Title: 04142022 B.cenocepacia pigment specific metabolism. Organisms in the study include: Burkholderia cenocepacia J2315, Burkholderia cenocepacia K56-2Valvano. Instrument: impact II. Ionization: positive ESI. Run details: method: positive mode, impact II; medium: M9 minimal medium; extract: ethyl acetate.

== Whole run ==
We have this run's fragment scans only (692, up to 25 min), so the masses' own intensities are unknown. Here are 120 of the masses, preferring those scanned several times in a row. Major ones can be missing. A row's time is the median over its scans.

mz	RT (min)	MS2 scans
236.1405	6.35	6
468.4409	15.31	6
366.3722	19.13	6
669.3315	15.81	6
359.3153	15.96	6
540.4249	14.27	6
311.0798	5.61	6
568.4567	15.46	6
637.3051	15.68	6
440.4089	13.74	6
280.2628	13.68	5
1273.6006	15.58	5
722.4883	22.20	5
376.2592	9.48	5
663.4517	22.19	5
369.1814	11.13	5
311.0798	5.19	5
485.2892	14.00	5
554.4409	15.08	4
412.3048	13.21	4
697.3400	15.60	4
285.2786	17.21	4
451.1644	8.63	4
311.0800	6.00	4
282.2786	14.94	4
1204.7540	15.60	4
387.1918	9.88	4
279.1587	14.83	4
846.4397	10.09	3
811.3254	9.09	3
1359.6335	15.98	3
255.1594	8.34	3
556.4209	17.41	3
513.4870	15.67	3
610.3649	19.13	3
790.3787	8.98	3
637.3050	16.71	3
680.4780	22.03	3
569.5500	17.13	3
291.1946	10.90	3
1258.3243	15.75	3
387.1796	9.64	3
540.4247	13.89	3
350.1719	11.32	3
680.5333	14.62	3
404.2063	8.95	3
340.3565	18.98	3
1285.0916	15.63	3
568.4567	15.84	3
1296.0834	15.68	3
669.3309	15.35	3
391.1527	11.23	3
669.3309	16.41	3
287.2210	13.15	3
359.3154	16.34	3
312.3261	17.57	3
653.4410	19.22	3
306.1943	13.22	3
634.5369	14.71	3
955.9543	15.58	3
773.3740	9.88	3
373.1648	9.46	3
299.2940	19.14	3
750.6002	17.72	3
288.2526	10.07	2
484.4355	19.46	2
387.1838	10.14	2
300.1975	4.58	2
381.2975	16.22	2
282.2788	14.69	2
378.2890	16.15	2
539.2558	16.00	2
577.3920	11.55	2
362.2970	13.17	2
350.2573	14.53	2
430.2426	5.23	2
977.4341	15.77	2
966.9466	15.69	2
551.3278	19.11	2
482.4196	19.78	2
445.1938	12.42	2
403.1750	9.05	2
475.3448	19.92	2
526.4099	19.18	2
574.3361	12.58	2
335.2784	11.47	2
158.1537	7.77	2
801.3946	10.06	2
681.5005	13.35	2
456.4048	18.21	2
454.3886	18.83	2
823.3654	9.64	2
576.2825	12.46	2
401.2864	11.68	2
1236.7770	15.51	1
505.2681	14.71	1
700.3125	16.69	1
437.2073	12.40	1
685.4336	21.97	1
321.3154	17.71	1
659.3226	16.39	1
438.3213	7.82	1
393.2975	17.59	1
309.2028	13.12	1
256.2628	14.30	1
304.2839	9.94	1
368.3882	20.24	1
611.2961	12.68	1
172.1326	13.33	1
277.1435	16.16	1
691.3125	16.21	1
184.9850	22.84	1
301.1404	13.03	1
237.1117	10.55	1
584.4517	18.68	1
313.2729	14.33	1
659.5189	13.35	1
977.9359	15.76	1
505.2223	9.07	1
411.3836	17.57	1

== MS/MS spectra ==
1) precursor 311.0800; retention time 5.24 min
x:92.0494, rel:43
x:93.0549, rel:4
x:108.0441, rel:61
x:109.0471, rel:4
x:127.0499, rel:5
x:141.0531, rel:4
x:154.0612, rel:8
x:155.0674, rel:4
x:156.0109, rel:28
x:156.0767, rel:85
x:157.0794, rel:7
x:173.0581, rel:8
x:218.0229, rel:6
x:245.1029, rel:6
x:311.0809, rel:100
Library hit: Sulfadimethoxine; C12H14N4O4S; [M+H]+; COc1cc(NS(=O)(=O)c2ccc(N)cc2)nc(OC)n1. Could also be Sulfadoxine (COc1ncnc(NS(=O)(=O)c2ccc(N)cc2)c1OC). Belongs to Benzene and substituted derivatives.
Fragment ions:
  m/z 311.0809 C12H15N4O4S+ (precursor)
  m/z 245.1029 C12H13N4O2+ (loss of H2O2S)
  m/z 218.0229 C6H8N3O4S+ (loss of C6H7N)
  m/z 156.0767 C6H10N3O2+
  m/z 156.0109 C6H6NO2S+
  m/z 154.0612 C6H8N3O2+
  m/z 127.0499 C5H7N2O2+
  m/z 108.0441 C6H6NO+
  m/z 92.0494 C6H6N+

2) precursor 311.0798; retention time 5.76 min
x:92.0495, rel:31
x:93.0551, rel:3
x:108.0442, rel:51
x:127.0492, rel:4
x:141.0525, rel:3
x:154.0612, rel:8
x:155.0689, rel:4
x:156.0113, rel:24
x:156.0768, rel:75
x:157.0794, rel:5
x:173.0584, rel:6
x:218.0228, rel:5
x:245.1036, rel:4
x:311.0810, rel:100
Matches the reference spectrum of Sulfadimethoxine. Formula C12H14N4O4S, ion [M+H]+, structure COc1cc(NS(=O)(=O)c2ccc(N)cc2)nc(OC)n1. The spectrum does not separate it from Sulfadoxine (COc1ncnc(NS(=O)(=O)c2ccc(N)cc2)c1OC). Compound class: Benzene and substituted derivatives.
Fragment ions:
  m/z 311.0810 C12H15N4O4S+ (precursor)
  m/z 245.1036 C12H13N4O2+ (loss of H2O2S)
  m/z 218.0228 C6H8N3O4S+ (loss of C6H7N)
  m/z 156.0768 C6H10N3O2+
  m/z 156.0113 C6H6NO2S+
  m/z 154.0612 C6H8N3O2+
  m/z 127.0492 C5H7N2O2+
  m/z 108.0442 C6H6NO+
  m/z 92.0495 C6H6N+

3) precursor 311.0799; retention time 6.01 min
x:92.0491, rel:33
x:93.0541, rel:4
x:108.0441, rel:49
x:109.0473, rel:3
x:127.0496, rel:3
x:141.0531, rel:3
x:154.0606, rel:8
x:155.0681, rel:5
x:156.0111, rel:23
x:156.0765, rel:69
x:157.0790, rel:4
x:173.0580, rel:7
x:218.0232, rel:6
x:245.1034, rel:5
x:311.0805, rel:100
Neutral formula C12H14N4O4S ([M+H]+); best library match Sulfadimethoxine, SMILES n1c(OC)cc(NS(=O)(=O)c2ccc(N)cc2)nc1OC. Ambiguous: Sulfadoxine (COc1ncnc(NS(=O)(=O)c2ccc(N)cc2)c1OC) fits too. Class: Benzene and substituted derivatives.
Fragment ions:
  m/z 311.0805 C12H15N4O4S+ (precursor)
  m/z 245.1034 C12H13N4O2+ (loss of H2O2S)
  m/z 218.0232 C6H8N3O4S+ (loss of C6H7N)
  m/z 156.0765 C6H10N3O2+
  m/z 156.0111 C6H6NO2S+
  m/z 154.0606 C6H8N3O2+
  m/z 127.0496 C5H7N2O2+
  m/z 108.0441 C6H6NO+
  m/z 92.0491 C6H6N+

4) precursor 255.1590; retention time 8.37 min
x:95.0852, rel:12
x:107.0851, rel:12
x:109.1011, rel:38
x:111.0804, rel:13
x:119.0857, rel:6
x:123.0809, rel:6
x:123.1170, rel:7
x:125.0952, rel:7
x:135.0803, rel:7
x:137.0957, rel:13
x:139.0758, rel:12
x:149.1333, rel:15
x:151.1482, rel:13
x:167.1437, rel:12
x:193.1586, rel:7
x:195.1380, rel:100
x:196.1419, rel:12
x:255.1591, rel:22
Likely formula C14H22O4 ([M+H]+, ion C14H23O4+).
Fragment ions:
  m/z 255.1591 C14H23O4+ (precursor)
  m/z 195.1380 C12H19O2+ (loss of C2H4O2)
  m/z 193.1586 C13H21O+ (loss of CH2O3)
  m/z 167.1437 C11H19O+ (loss of C3H4O3)
  m/z 151.1482 C11H19+
  m/z 149.1333 C11H17+
  m/z 139.0758 C8H11O2+
  m/z 137.0957 C9H13O+
  m/z 135.0803 C9H11O+
  m/z 125.0952 C8H13O+
  m/z 123.1170 C9H15+
  m/z 123.0809 C8H11O+
  m/z 119.0857 C9H11+
  m/z 111.0804 C7H11O+
  m/z 109.1011 C8H13+
  m/z 107.0851 C8H11+
  m/z 95.0852 C7H11+

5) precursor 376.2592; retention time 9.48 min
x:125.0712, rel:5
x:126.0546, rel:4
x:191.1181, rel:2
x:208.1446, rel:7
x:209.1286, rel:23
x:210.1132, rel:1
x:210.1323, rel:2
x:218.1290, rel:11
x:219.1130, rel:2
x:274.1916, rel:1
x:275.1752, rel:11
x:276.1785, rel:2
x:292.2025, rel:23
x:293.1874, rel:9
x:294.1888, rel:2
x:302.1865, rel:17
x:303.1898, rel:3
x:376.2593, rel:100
[M+H]+ of C21H33N3O3, probably CC(C)(C)C(=O)Nc1cc(NC(=O)C(C)(C)C)cc(NC(=O)C(C)(C)C)c1. Likely class: Benzene and substituted derivatives.
Candidates for C21H33N3O3 [M+H]+, with the chance of each:
  0.71 CC(C)(C)C(=O)Nc1cc(NC(=O)C(C)(C)C)cc(NC(=O)C(C)(C)C)c1
  0.29 not listed
Fragment ions:
  m/z 376.2593 C21H34N3O3+ (precursor)
  m/z 302.1865 C17H24N3O2+ (loss of C4H10O)
  m/z 293.1874 C19H23N3+•
  m/z 275.1752 C16H23N2O2+ from *c1cc(NC(=O)C(C)(C)C)cc(NC(=O)C(C)(C)C)c1
  m/z 274.1916 C16H24N3O+
  m/z 219.1130 C12H15N2O2+
  m/z 218.1290 C12H16N3O+
  m/z 210.1132 C11H16NO3+
  m/z 209.1286 C11H17N2O2+
  m/z 208.1446 C11H18N3O+
  m/z 191.1181 C11H15N2O+
  m/z 126.0546 C6H8NO2+
  m/z 125.0712 C6H9N2O+

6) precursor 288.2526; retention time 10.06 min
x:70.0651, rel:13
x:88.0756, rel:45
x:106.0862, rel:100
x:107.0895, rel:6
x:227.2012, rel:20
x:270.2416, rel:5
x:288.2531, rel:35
Putatively Lauryl diethanolamide (C16H33NO3, [M+H]+): CCCCCCCCCCCC(=O)N(CCO)CCO The spectrum does not place double bonds or branches. Class: Fatty Acyls.
Fragment ions:
  m/z 288.2531 C16H34NO3+ (precursor)
  m/z 270.2416 C16H32NO2+ (loss of H2O)
  m/z 227.2012 C14H27O2+ (loss of C2H7NO)
  m/z 106.0862 C4H12NO2+
  m/z 88.0756 C4H10NO+
  m/z 70.0651 C4H8N+

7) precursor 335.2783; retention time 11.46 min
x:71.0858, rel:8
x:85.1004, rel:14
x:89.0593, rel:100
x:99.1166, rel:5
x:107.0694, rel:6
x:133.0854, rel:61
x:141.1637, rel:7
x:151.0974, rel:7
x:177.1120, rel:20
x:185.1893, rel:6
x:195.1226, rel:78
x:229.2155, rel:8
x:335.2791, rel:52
Tentatively 2-[2-[2-(2-decoxyethoxy)ethoxy]ethoxy]ethanol, CCCCCCCCCCOCCOCCOCCOCCO or a related isomer (C18H38O5, [M+H]+). Likely class: Organooxygen compounds.
Fragment ions:
  m/z 335.2791 C18H39O5+ (precursor)
  m/z 229.2155 C14H29O2+
  m/z 195.1226 C8H19O5+
  m/z 185.1893 C12H25O+
  m/z 141.1637 C10H21+
  m/z 107.0694 C4H11O3+
  m/z 99.1166 C7H15+
  m/z 85.1004 C6H13+
  m/z 71.0858 C5H11+

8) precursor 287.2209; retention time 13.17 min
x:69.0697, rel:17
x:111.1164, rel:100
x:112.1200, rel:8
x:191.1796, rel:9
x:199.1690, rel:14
2,2,4-Trimethyl-1,3-pentadienol diisobutyrate, CC(C)C(=O)OCC(C)(C)C(OC(=O)C(C)C)C(C)C; C16H30O4, [M+H]+. No standard was run. Likely class: Carboxylic acids and derivatives.
Candidates for C16H30O4 [M+H]+, with the chance of each:
  0.91 2,2,4-Trimethyl-1,3-pentadienol diisobutyrate, CC(C)C(=O)OCC(C)(C)C(OC(=O)C(C)C)C(C)C
  0.09 not listed
Fragment ions:
  m/z 199.1690 C12H23O2+ (loss of C4H8O2)
  m/z 191.1796 C14H23+
  m/z 111.1164 C8H15+
  m/z 69.0697 C5H9+

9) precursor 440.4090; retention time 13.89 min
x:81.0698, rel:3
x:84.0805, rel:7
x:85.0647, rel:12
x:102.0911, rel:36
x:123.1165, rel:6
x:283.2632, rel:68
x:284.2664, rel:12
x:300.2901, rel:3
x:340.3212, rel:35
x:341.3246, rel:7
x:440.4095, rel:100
Likely formula C27H53NO3 ([M+H]+, ion C27H54NO3+).
Candidates for C27H53NO3 [M+H]+, with the chance of each:
  0.20 CCCCCCCCCCCCCCCC(=O)OCCN1C(C)(C)CC(O)CC1(C)C (in silico)
  0.80 not listed
Fragment ions:
  m/z 440.4095 C27H54NO3+ (precursor)
  m/z 340.3212 C21H42NO2+
  m/z 300.2901 C18H38NO2+
  m/z 283.2632 C18H35O2+
  m/z 123.1165 C9H15+
  m/z 102.0911 C5H12NO+
  m/z 85.0647 C5H9O+
  m/z 84.0805 C5H10N+
  m/z 81.0698 C6H9+

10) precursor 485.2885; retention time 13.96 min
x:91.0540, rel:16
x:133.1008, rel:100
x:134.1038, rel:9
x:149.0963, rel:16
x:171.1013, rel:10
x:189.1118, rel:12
C29H40O6, [M+H]+: CCCc1ccc(C2OC(C(O)CO)C3OC(c4ccc(CCC)cc4)OC(CCC)C3O2)cc1 or an isomer (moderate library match). Belongs to Benzenoids / Benzene and substituted derivatives.
Fragment ions:
  m/z 149.0963 C10H13O+
  m/z 133.1008 C10H13+
  m/z 91.0540 C7H7+

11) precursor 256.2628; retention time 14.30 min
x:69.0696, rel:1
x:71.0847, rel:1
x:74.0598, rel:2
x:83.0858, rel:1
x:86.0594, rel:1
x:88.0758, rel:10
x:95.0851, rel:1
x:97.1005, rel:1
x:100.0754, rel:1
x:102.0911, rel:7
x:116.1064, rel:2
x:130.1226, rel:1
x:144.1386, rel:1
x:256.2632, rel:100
Level 2: Palmitamide | C16H33NO | [M+H]+ | CCCCCCCCCCCCCCCC(N)=O In shorthand, FA 16:0 amide. Chain isomers are possible. Belongs to Fatty Acyls.
Fragment ions:
  m/z 256.2632 C16H34NO+ (precursor)
  m/z 144.1386 C8H18NO+
  m/z 130.1226 C7H16NO+
  m/z 116.1064 C6H14NO+
  m/z 102.0911 C5H12NO+
  m/z 100.0754 C5H10NO+
  m/z 97.1005 C7H13+
  m/z 95.0851 C7H11+
  m/z 88.0758 C4H10NO+
  m/z 86.0594 C4H8NO+
  m/z 83.0858 C6H11+
  m/z 74.0598 C3H8NO+
  m/z 71.0847 C5H11+
  m/z 69.0696 C5H9+

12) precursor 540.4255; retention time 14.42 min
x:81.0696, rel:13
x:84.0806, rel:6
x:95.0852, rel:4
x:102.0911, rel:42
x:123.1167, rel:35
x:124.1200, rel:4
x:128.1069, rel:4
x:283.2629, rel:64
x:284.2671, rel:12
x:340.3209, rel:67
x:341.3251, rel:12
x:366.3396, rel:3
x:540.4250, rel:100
Likely formula C31H57NO6 ([M+H]+, ion C31H58NO6+). Likely class: Fatty Acyls.
Candidates for C31H57NO6 [M+H]+, with the chance of each:
  0.23 CCCCCCCCCCCCCCCC(=O)OCCN1C(C)(C)CC(OC(=O)CCC(=O)O)CC1(C)C (in silico)
  0.77 not listed
Fragment ions:
  m/z 540.4250 C31H58NO6+ (precursor)
  m/z 340.3209 C21H42NO2+
  m/z 283.2629 C18H35O2+
  m/z 128.1069 C7H14NO+
  m/z 123.1167 C9H15+
  m/z 102.0911 C5H12NO+
  m/z 95.0852 C7H11+
  m/z 84.0806 C5H10N+
  m/z 81.0696 C6H9+

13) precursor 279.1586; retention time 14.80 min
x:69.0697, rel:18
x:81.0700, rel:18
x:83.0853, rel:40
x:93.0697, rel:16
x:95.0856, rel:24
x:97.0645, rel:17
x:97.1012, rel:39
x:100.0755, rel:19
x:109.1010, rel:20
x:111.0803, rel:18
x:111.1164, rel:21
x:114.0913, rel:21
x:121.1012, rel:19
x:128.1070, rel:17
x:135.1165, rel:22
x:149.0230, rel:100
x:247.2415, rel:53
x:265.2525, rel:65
Likely formula C16H22O4 ([M+H]+, ion C16H23O4+). Likely class: Benzene and substituted derivatives.
Fragment ions:
  m/z 149.0230 C8H5O3+
  m/z 135.1165 C10H15+
  m/z 121.1012 C9H13+
  m/z 111.1164 C8H15+
  m/z 111.0803 C7H11O+
  m/z 109.1010 C8H13+
  m/z 97.1012 C7H13+
  m/z 97.0645 C6H9O+
  m/z 95.0856 C7H11+
  m/z 93.0697 C7H9+
  m/z 83.0853 C6H11+
  m/z 81.0700 C6H9+
  m/z 69.0697 C5H9+

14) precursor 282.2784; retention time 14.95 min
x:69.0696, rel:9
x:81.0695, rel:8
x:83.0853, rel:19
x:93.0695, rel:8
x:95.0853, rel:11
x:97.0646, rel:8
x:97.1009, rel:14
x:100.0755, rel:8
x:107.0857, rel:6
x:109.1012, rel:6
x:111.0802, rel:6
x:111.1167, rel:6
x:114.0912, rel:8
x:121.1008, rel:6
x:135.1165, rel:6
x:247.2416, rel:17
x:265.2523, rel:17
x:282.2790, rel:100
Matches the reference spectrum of FA 18:1 amide: C18H35NO, ion [M+H]+. Belongs to fatty acid amide.
Fragment ions:
  m/z 282.2790 C18H36NO+ (precursor)
  m/z 265.2523 C18H33O+ (loss of NH3)
  m/z 247.2416 C18H31+ (loss of H2O + NH3)
  m/z 135.1165 C10H15+
  m/z 121.1008 C9H13+
  m/z 114.0912 C6H12NO+
  m/z 111.1167 C8H15+
  m/z 111.0802 C7H11O+
  m/z 109.1012 C8H13+
  m/z 107.0857 C8H11+
  m/z 100.0755 C5H10NO+
  m/z 97.1009 C7H13+
  m/z 97.0646 C6H9O+
  m/z 95.0853 C7H11+
  m/z 93.0695 C7H9+
  m/z 83.0853 C6H11+
  m/z 81.0695 C6H9+

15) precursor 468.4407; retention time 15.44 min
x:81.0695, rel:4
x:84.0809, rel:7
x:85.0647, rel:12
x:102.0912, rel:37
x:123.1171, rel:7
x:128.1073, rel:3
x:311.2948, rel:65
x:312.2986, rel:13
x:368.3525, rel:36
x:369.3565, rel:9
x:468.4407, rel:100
Likely formula C29H57NO3 ([M+H]+, ion C29H58NO3+). Likely class: Fatty Acyls.
Candidates for C29H57NO3 [M+H]+, with the chance of each:
  0.59 CCCCCCCCCCCCCCCCCC(=O)OCCN1C(C)(C)CC(O)CC1(C)C
  0.41 not listed
Fragment ions:
  m/z 468.4407 C29H58NO3+ (precursor)
  m/z 368.3525 C23H46NO2+
  m/z 311.2948 C20H39O2+
  m/z 128.1073 C7H14NO+
  m/z 123.1171 C9H15+
  m/z 102.0912 C5H12NO+
  m/z 85.0647 C5H9O+
  m/z 84.0809 C5H10N+
  m/z 81.0695 C6H9+

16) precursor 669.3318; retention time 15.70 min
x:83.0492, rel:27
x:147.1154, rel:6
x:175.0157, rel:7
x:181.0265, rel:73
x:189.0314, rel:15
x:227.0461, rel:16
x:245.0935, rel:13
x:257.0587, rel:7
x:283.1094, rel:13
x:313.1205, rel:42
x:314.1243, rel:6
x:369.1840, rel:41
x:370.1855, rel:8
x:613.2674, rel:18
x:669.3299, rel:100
Likely formula C34H54O9P2 ([M+H]+, ion C34H55O9P2+).
Candidates for C34H54O9P2 [M+H]+, with the chance of each:
  0.19 COP(=O)(OCC1(CO)COP(=O)(Oc2ccc(C(C)(C)C)cc2C(C)(C)C)OC1)Oc1ccc(C(C)(C)C)cc1C(C)(C)C (in silico)
  0.81 not listed
Fragment ions:
  m/z 669.3299 C34H55O9P2+ (precursor)
  m/z 613.2674 C30H47O9P2+ (loss of C4H8)
  m/z 313.1205 C15H22O5P+
  m/z 283.1094 C14H20O4P+
  m/z 245.0935 C11H18O4P+
  m/z 227.0461 C10H12O4P+
  m/z 189.0314 C7H10O4P+
  m/z 181.0265 C5H10O5P+
  m/z 175.0157 C6H8O4P+
  m/z 83.0492 C5H7O+

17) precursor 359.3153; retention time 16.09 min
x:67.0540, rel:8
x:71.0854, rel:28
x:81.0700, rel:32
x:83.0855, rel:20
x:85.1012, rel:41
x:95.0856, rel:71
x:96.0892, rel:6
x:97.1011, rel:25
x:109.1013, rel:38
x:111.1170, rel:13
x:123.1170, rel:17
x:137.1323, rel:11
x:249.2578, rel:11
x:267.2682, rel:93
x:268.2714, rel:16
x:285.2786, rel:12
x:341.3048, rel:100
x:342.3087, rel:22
MG 18:0, C21H42O4, [M+H]+ (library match). Class: monoacylglycerol.
Fragment ions:
  m/z 341.3048 C21H41O3+ (loss of H2O)
  m/z 285.2786 C18H37O2+ (loss of C3H6O2)
  m/z 267.2682 C18H35O+ (loss of C3H8O3)
  m/z 249.2578 C18H33+
  m/z 137.1323 C10H17+
  m/z 123.1170 C9H15+
  m/z 111.1170 C8H15+
  m/z 109.1013 C8H13+
  m/z 97.1011 C7H13+
  m/z 95.0856 C7H11+
  m/z 85.1012 C6H13+
  m/z 83.0855 C6H11+
  m/z 81.0700 C6H9+
  m/z 71.0854 C5H11+
  m/z 67.0540 C5H7+

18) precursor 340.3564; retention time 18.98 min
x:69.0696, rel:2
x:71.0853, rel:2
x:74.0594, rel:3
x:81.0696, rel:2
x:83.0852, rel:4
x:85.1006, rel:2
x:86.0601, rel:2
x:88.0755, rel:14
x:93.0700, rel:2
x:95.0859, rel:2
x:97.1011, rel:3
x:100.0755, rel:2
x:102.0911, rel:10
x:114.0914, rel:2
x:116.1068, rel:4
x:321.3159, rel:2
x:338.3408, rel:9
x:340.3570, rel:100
[M+H]+ of C22H45NO; probably Docosanamide, CCCCCCCCCCCCCCCCCCCCCC(N)=O or a near isomer. Likely class: Fatty Acyls.
Fragment ions:
  m/z 340.3570 C22H46NO+ (precursor)
  m/z 116.1068 C6H14NO+
  m/z 114.0914 C6H12NO+
  m/z 102.0911 C5H12NO+
  m/z 100.0755 C5H10NO+
  m/z 97.1011 C7H13+
  m/z 95.0859 C7H11+
  m/z 93.0700 C7H9+
  m/z 88.0755 C4H10NO+
  m/z 86.0601 C4H8NO+
  m/z 85.1006 C6H13+
  m/z 83.0852 C6H11+
  m/z 81.0696 C6H9+
  m/z 74.0594 C3H8NO+
  m/z 71.0853 C5H11+
  m/z 69.0696 C5H9+

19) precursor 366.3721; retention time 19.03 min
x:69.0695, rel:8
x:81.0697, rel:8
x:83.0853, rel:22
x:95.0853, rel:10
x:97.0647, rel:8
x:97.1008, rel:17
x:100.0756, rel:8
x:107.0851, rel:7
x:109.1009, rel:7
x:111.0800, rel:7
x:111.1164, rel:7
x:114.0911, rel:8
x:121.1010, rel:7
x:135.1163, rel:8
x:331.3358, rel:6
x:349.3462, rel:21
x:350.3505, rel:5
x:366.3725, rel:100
Likely formula C24H47NO ([M+H]+, ion C24H48NO+). Likely class: Fatty Acyls.
Fragment ions:
  m/z 366.3725 C24H48NO+ (precursor)
  m/z 349.3462 C24H45O+ (loss of NH3)
  m/z 331.3358 C24H43+ (loss of H2O + NH3)
  m/z 135.1163 C10H15+
  m/z 121.1010 C9H13+
  m/z 114.0911 C6H12NO+
  m/z 111.1164 C8H15+
  m/z 111.0800 C7H11O+
  m/z 109.1009 C8H13+
  m/z 107.0851 C8H11+
  m/z 100.0756 C5H10NO+
  m/z 97.1008 C7H13+
  m/z 97.0647 C6H9O+
  m/z 95.0853 C7H11+
  m/z 83.0853 C6H11+
  m/z 81.0697 C6H9+
  m/z 69.0695 C5H9+

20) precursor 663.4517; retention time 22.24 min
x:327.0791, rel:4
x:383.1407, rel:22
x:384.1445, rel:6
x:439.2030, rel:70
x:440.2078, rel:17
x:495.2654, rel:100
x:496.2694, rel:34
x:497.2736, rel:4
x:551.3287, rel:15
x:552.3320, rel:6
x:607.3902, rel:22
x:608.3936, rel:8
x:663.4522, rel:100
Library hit: Tris(2,4-di-tert-butylphenyl)phosphate; C42H63O4P; [M+H]+; c1(C(C)(C)C)ccc(OP(=O)(Oc2ccc(C(C)(C)C)cc2C(C)(C)C)Oc2ccc(C(C)(C)C)cc2C(C)(C)C)c(C(C)(C)C)c1. Belongs to Organic acids and derivatives / Organic phosphoric acids and derivatives.
Fragment ions:
  m/z 663.4522 C42H64O4P+ (precursor)
  m/z 607.3902 C38H56O4P+ (loss of C4H8)
  m/z 551.3287 C34H48O4P+
  m/z 495.2654 C30H40O4P+
  m/z 439.2030 C26H32O4P+
  m/z 383.1407 C22H24O4P+

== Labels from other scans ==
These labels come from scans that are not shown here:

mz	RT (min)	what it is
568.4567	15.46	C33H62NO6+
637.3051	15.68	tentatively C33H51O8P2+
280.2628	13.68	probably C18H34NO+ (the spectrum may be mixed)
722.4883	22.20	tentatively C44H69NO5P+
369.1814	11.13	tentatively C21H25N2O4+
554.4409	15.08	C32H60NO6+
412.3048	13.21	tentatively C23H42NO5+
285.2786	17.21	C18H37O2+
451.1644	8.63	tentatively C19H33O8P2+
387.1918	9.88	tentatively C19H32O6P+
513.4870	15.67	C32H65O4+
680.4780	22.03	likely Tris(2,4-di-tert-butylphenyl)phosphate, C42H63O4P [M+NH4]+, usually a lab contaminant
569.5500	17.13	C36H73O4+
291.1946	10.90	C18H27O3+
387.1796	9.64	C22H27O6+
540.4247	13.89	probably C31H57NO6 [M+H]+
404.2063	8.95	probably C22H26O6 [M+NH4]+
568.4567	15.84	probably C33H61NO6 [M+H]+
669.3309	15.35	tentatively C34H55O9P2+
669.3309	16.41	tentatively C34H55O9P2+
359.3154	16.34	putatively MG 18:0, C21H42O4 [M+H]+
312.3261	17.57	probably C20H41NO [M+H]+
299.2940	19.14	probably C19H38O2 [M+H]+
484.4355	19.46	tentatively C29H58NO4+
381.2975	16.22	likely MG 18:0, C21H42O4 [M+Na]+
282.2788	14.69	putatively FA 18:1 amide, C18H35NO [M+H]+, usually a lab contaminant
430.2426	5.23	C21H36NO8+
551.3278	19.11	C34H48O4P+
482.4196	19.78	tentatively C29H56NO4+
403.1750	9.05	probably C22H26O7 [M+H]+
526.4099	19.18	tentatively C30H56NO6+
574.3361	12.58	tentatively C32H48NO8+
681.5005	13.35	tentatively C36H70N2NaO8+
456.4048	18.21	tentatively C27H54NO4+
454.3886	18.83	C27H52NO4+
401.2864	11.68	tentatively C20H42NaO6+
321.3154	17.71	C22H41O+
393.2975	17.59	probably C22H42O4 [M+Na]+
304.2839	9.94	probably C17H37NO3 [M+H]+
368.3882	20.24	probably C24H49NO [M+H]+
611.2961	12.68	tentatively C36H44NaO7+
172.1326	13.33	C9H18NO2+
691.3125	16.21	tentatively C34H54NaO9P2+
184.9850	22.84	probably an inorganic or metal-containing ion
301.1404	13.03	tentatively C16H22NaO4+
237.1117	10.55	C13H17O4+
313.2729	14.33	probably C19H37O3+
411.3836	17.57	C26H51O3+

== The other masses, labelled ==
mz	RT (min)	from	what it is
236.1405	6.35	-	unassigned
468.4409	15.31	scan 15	probably C29H57NO3 [M+H]+
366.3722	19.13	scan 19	probably C24H47NO [M+H]+
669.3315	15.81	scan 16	probably C34H54O9P2 [M+H]+
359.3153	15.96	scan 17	putatively MG 18:0, C21H42O4 [M+H]+
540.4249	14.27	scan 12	probably C31H57NO6 [M+H]+
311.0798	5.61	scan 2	putatively Sulfadimethoxine or an isomer, C12H14N4O4S [M+H]+, often an added standard
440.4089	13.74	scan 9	probably C27H53NO3 [M+H]+
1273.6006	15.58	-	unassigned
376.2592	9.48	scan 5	likely CC(C)(C)C(=O)Nc1cc(NC(=O)C(C)(C)C)cc(NC(=O)C(C)(C)C)c1, C21H33N3O3 [M+H]+, usually a lab contaminant
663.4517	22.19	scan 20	putatively Tris(2,4-di-tert-butylphenyl)phosphate, C42H63O4P [M+H]+, usually a lab contaminant
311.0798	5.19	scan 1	putatively Sulfadimethoxine or an isomer, C12H14N4O4S [M+H]+, often an added standard
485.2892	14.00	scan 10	tentatively CCCc1ccc(C2OC(C(O)CO)C3OC(c4ccc(CCC)cc4)OC(CCC)C3O2)cc1 or an isomer, C29H40O6 [M+H]+
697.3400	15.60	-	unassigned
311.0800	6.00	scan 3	putatively Sulfadimethoxine or an isomer, C12H14N4O4S [M+H]+, often an added standard
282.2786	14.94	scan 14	putatively FA 18:1 amide, C18H35NO [M+H]+, usually a lab contaminant
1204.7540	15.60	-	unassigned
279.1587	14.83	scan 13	probably C16H22O4 [M+H]+
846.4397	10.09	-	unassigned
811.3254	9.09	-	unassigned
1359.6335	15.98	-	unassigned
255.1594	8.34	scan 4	probably C14H22O4 [M+H]+
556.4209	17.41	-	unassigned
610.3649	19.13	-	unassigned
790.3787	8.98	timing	probably [2M+NH4]+ of the molecule that gives 404.2063 (C22H26O6)
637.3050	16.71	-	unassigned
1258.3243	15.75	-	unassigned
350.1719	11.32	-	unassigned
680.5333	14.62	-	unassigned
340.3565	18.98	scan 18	likely Docosanamide or an isomer, C22H45NO [M+H]+, usually a lab contaminant
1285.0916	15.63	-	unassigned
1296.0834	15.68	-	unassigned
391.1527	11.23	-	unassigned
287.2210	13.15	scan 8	2,2,4-Trimethyl-1,3-pentadienol diisobutyrate, C16H30O4 [M+H]+, usually a lab contaminant
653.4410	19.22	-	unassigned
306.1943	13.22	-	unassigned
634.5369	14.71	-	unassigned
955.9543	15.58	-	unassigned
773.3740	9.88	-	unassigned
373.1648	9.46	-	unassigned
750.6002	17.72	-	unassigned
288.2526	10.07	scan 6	putatively Lauryl diethanolamide or an isomer, C16H33NO3 [M+H]+, usually a lab contaminant
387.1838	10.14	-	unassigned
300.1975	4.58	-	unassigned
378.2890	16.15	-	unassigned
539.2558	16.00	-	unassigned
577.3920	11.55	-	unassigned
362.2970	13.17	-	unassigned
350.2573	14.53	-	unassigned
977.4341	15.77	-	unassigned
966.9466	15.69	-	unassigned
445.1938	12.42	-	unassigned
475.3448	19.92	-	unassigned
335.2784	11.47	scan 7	tentatively 2-[2-[2-(2-decoxyethoxy)ethoxy]ethoxy]ethanol or an isomer, C18H38O5 [M+H]+, usually a lab contaminant
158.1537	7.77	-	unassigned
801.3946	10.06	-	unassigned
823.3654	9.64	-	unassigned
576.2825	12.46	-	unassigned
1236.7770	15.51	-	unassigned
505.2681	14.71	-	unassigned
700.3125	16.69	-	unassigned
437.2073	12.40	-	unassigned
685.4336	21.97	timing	probably [M+Na]+ of the molecule that gives 680.4780 (likely Tris(2,4-di-tert-butylphenyl)phosphate), usually a lab contaminant
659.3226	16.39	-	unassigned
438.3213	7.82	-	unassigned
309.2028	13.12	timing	probably [M+Na]+ of the molecule that gives 287.2210 (C16H30O4), usually a lab contaminant
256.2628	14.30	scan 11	putatively Palmitamide or an isomer, C16H33NO [M+H]+, usually a lab contaminant
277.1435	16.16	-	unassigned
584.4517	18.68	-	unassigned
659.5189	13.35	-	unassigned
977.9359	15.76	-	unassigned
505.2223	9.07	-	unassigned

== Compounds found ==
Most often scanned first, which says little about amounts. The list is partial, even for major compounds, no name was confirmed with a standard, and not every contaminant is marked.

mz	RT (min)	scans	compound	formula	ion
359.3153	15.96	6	putatively MG 18:0	C21H42O4	[M+H]+
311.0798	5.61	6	putatively Sulfadimethoxine or an isomer, often an added standard	C12H14N4O4S	[M+H]+
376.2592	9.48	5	likely CC(C)(C)C(=O)Nc1cc(NC(=O)C(C)(C)C)cc(NC(=O)C(C)(C)C)c1, usually a lab contaminant	C21H33N3O3	[M+H]+
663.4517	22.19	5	putatively Tris(2,4-di-tert-butylphenyl)phosphate, usually a lab contaminant	C42H63O4P	[M+H]+
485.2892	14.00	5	tentatively CCCc1ccc(C2OC(C(O)CO)C3OC(c4ccc(CCC)cc4)OC(CCC)C3O2)cc1 or an isomer	C29H40O6	[M+H]+
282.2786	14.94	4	putatively FA 18:1 amide, usually a lab contaminant	C18H35NO	[M+H]+
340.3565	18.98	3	likely Docosanamide or an isomer, usually a lab contaminant	C22H45NO	[M+H]+
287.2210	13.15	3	2,2,4-Trimethyl-1,3-pentadienol diisobutyrate, usually a lab contaminant	C16H30O4	[M+H]+
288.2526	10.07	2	putatively Lauryl diethanolamide or an isomer, usually a lab contaminant	C16H33NO3	[M+H]+
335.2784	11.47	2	tentatively 2-[2-[2-(2-decoxyethoxy)ethoxy]ethoxy]ethanol or an isomer, usually a lab contaminant	C18H38O5	[M+H]+
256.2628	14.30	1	putatively Palmitamide or an isomer, usually a lab contaminant	C16H33NO	[M+H]+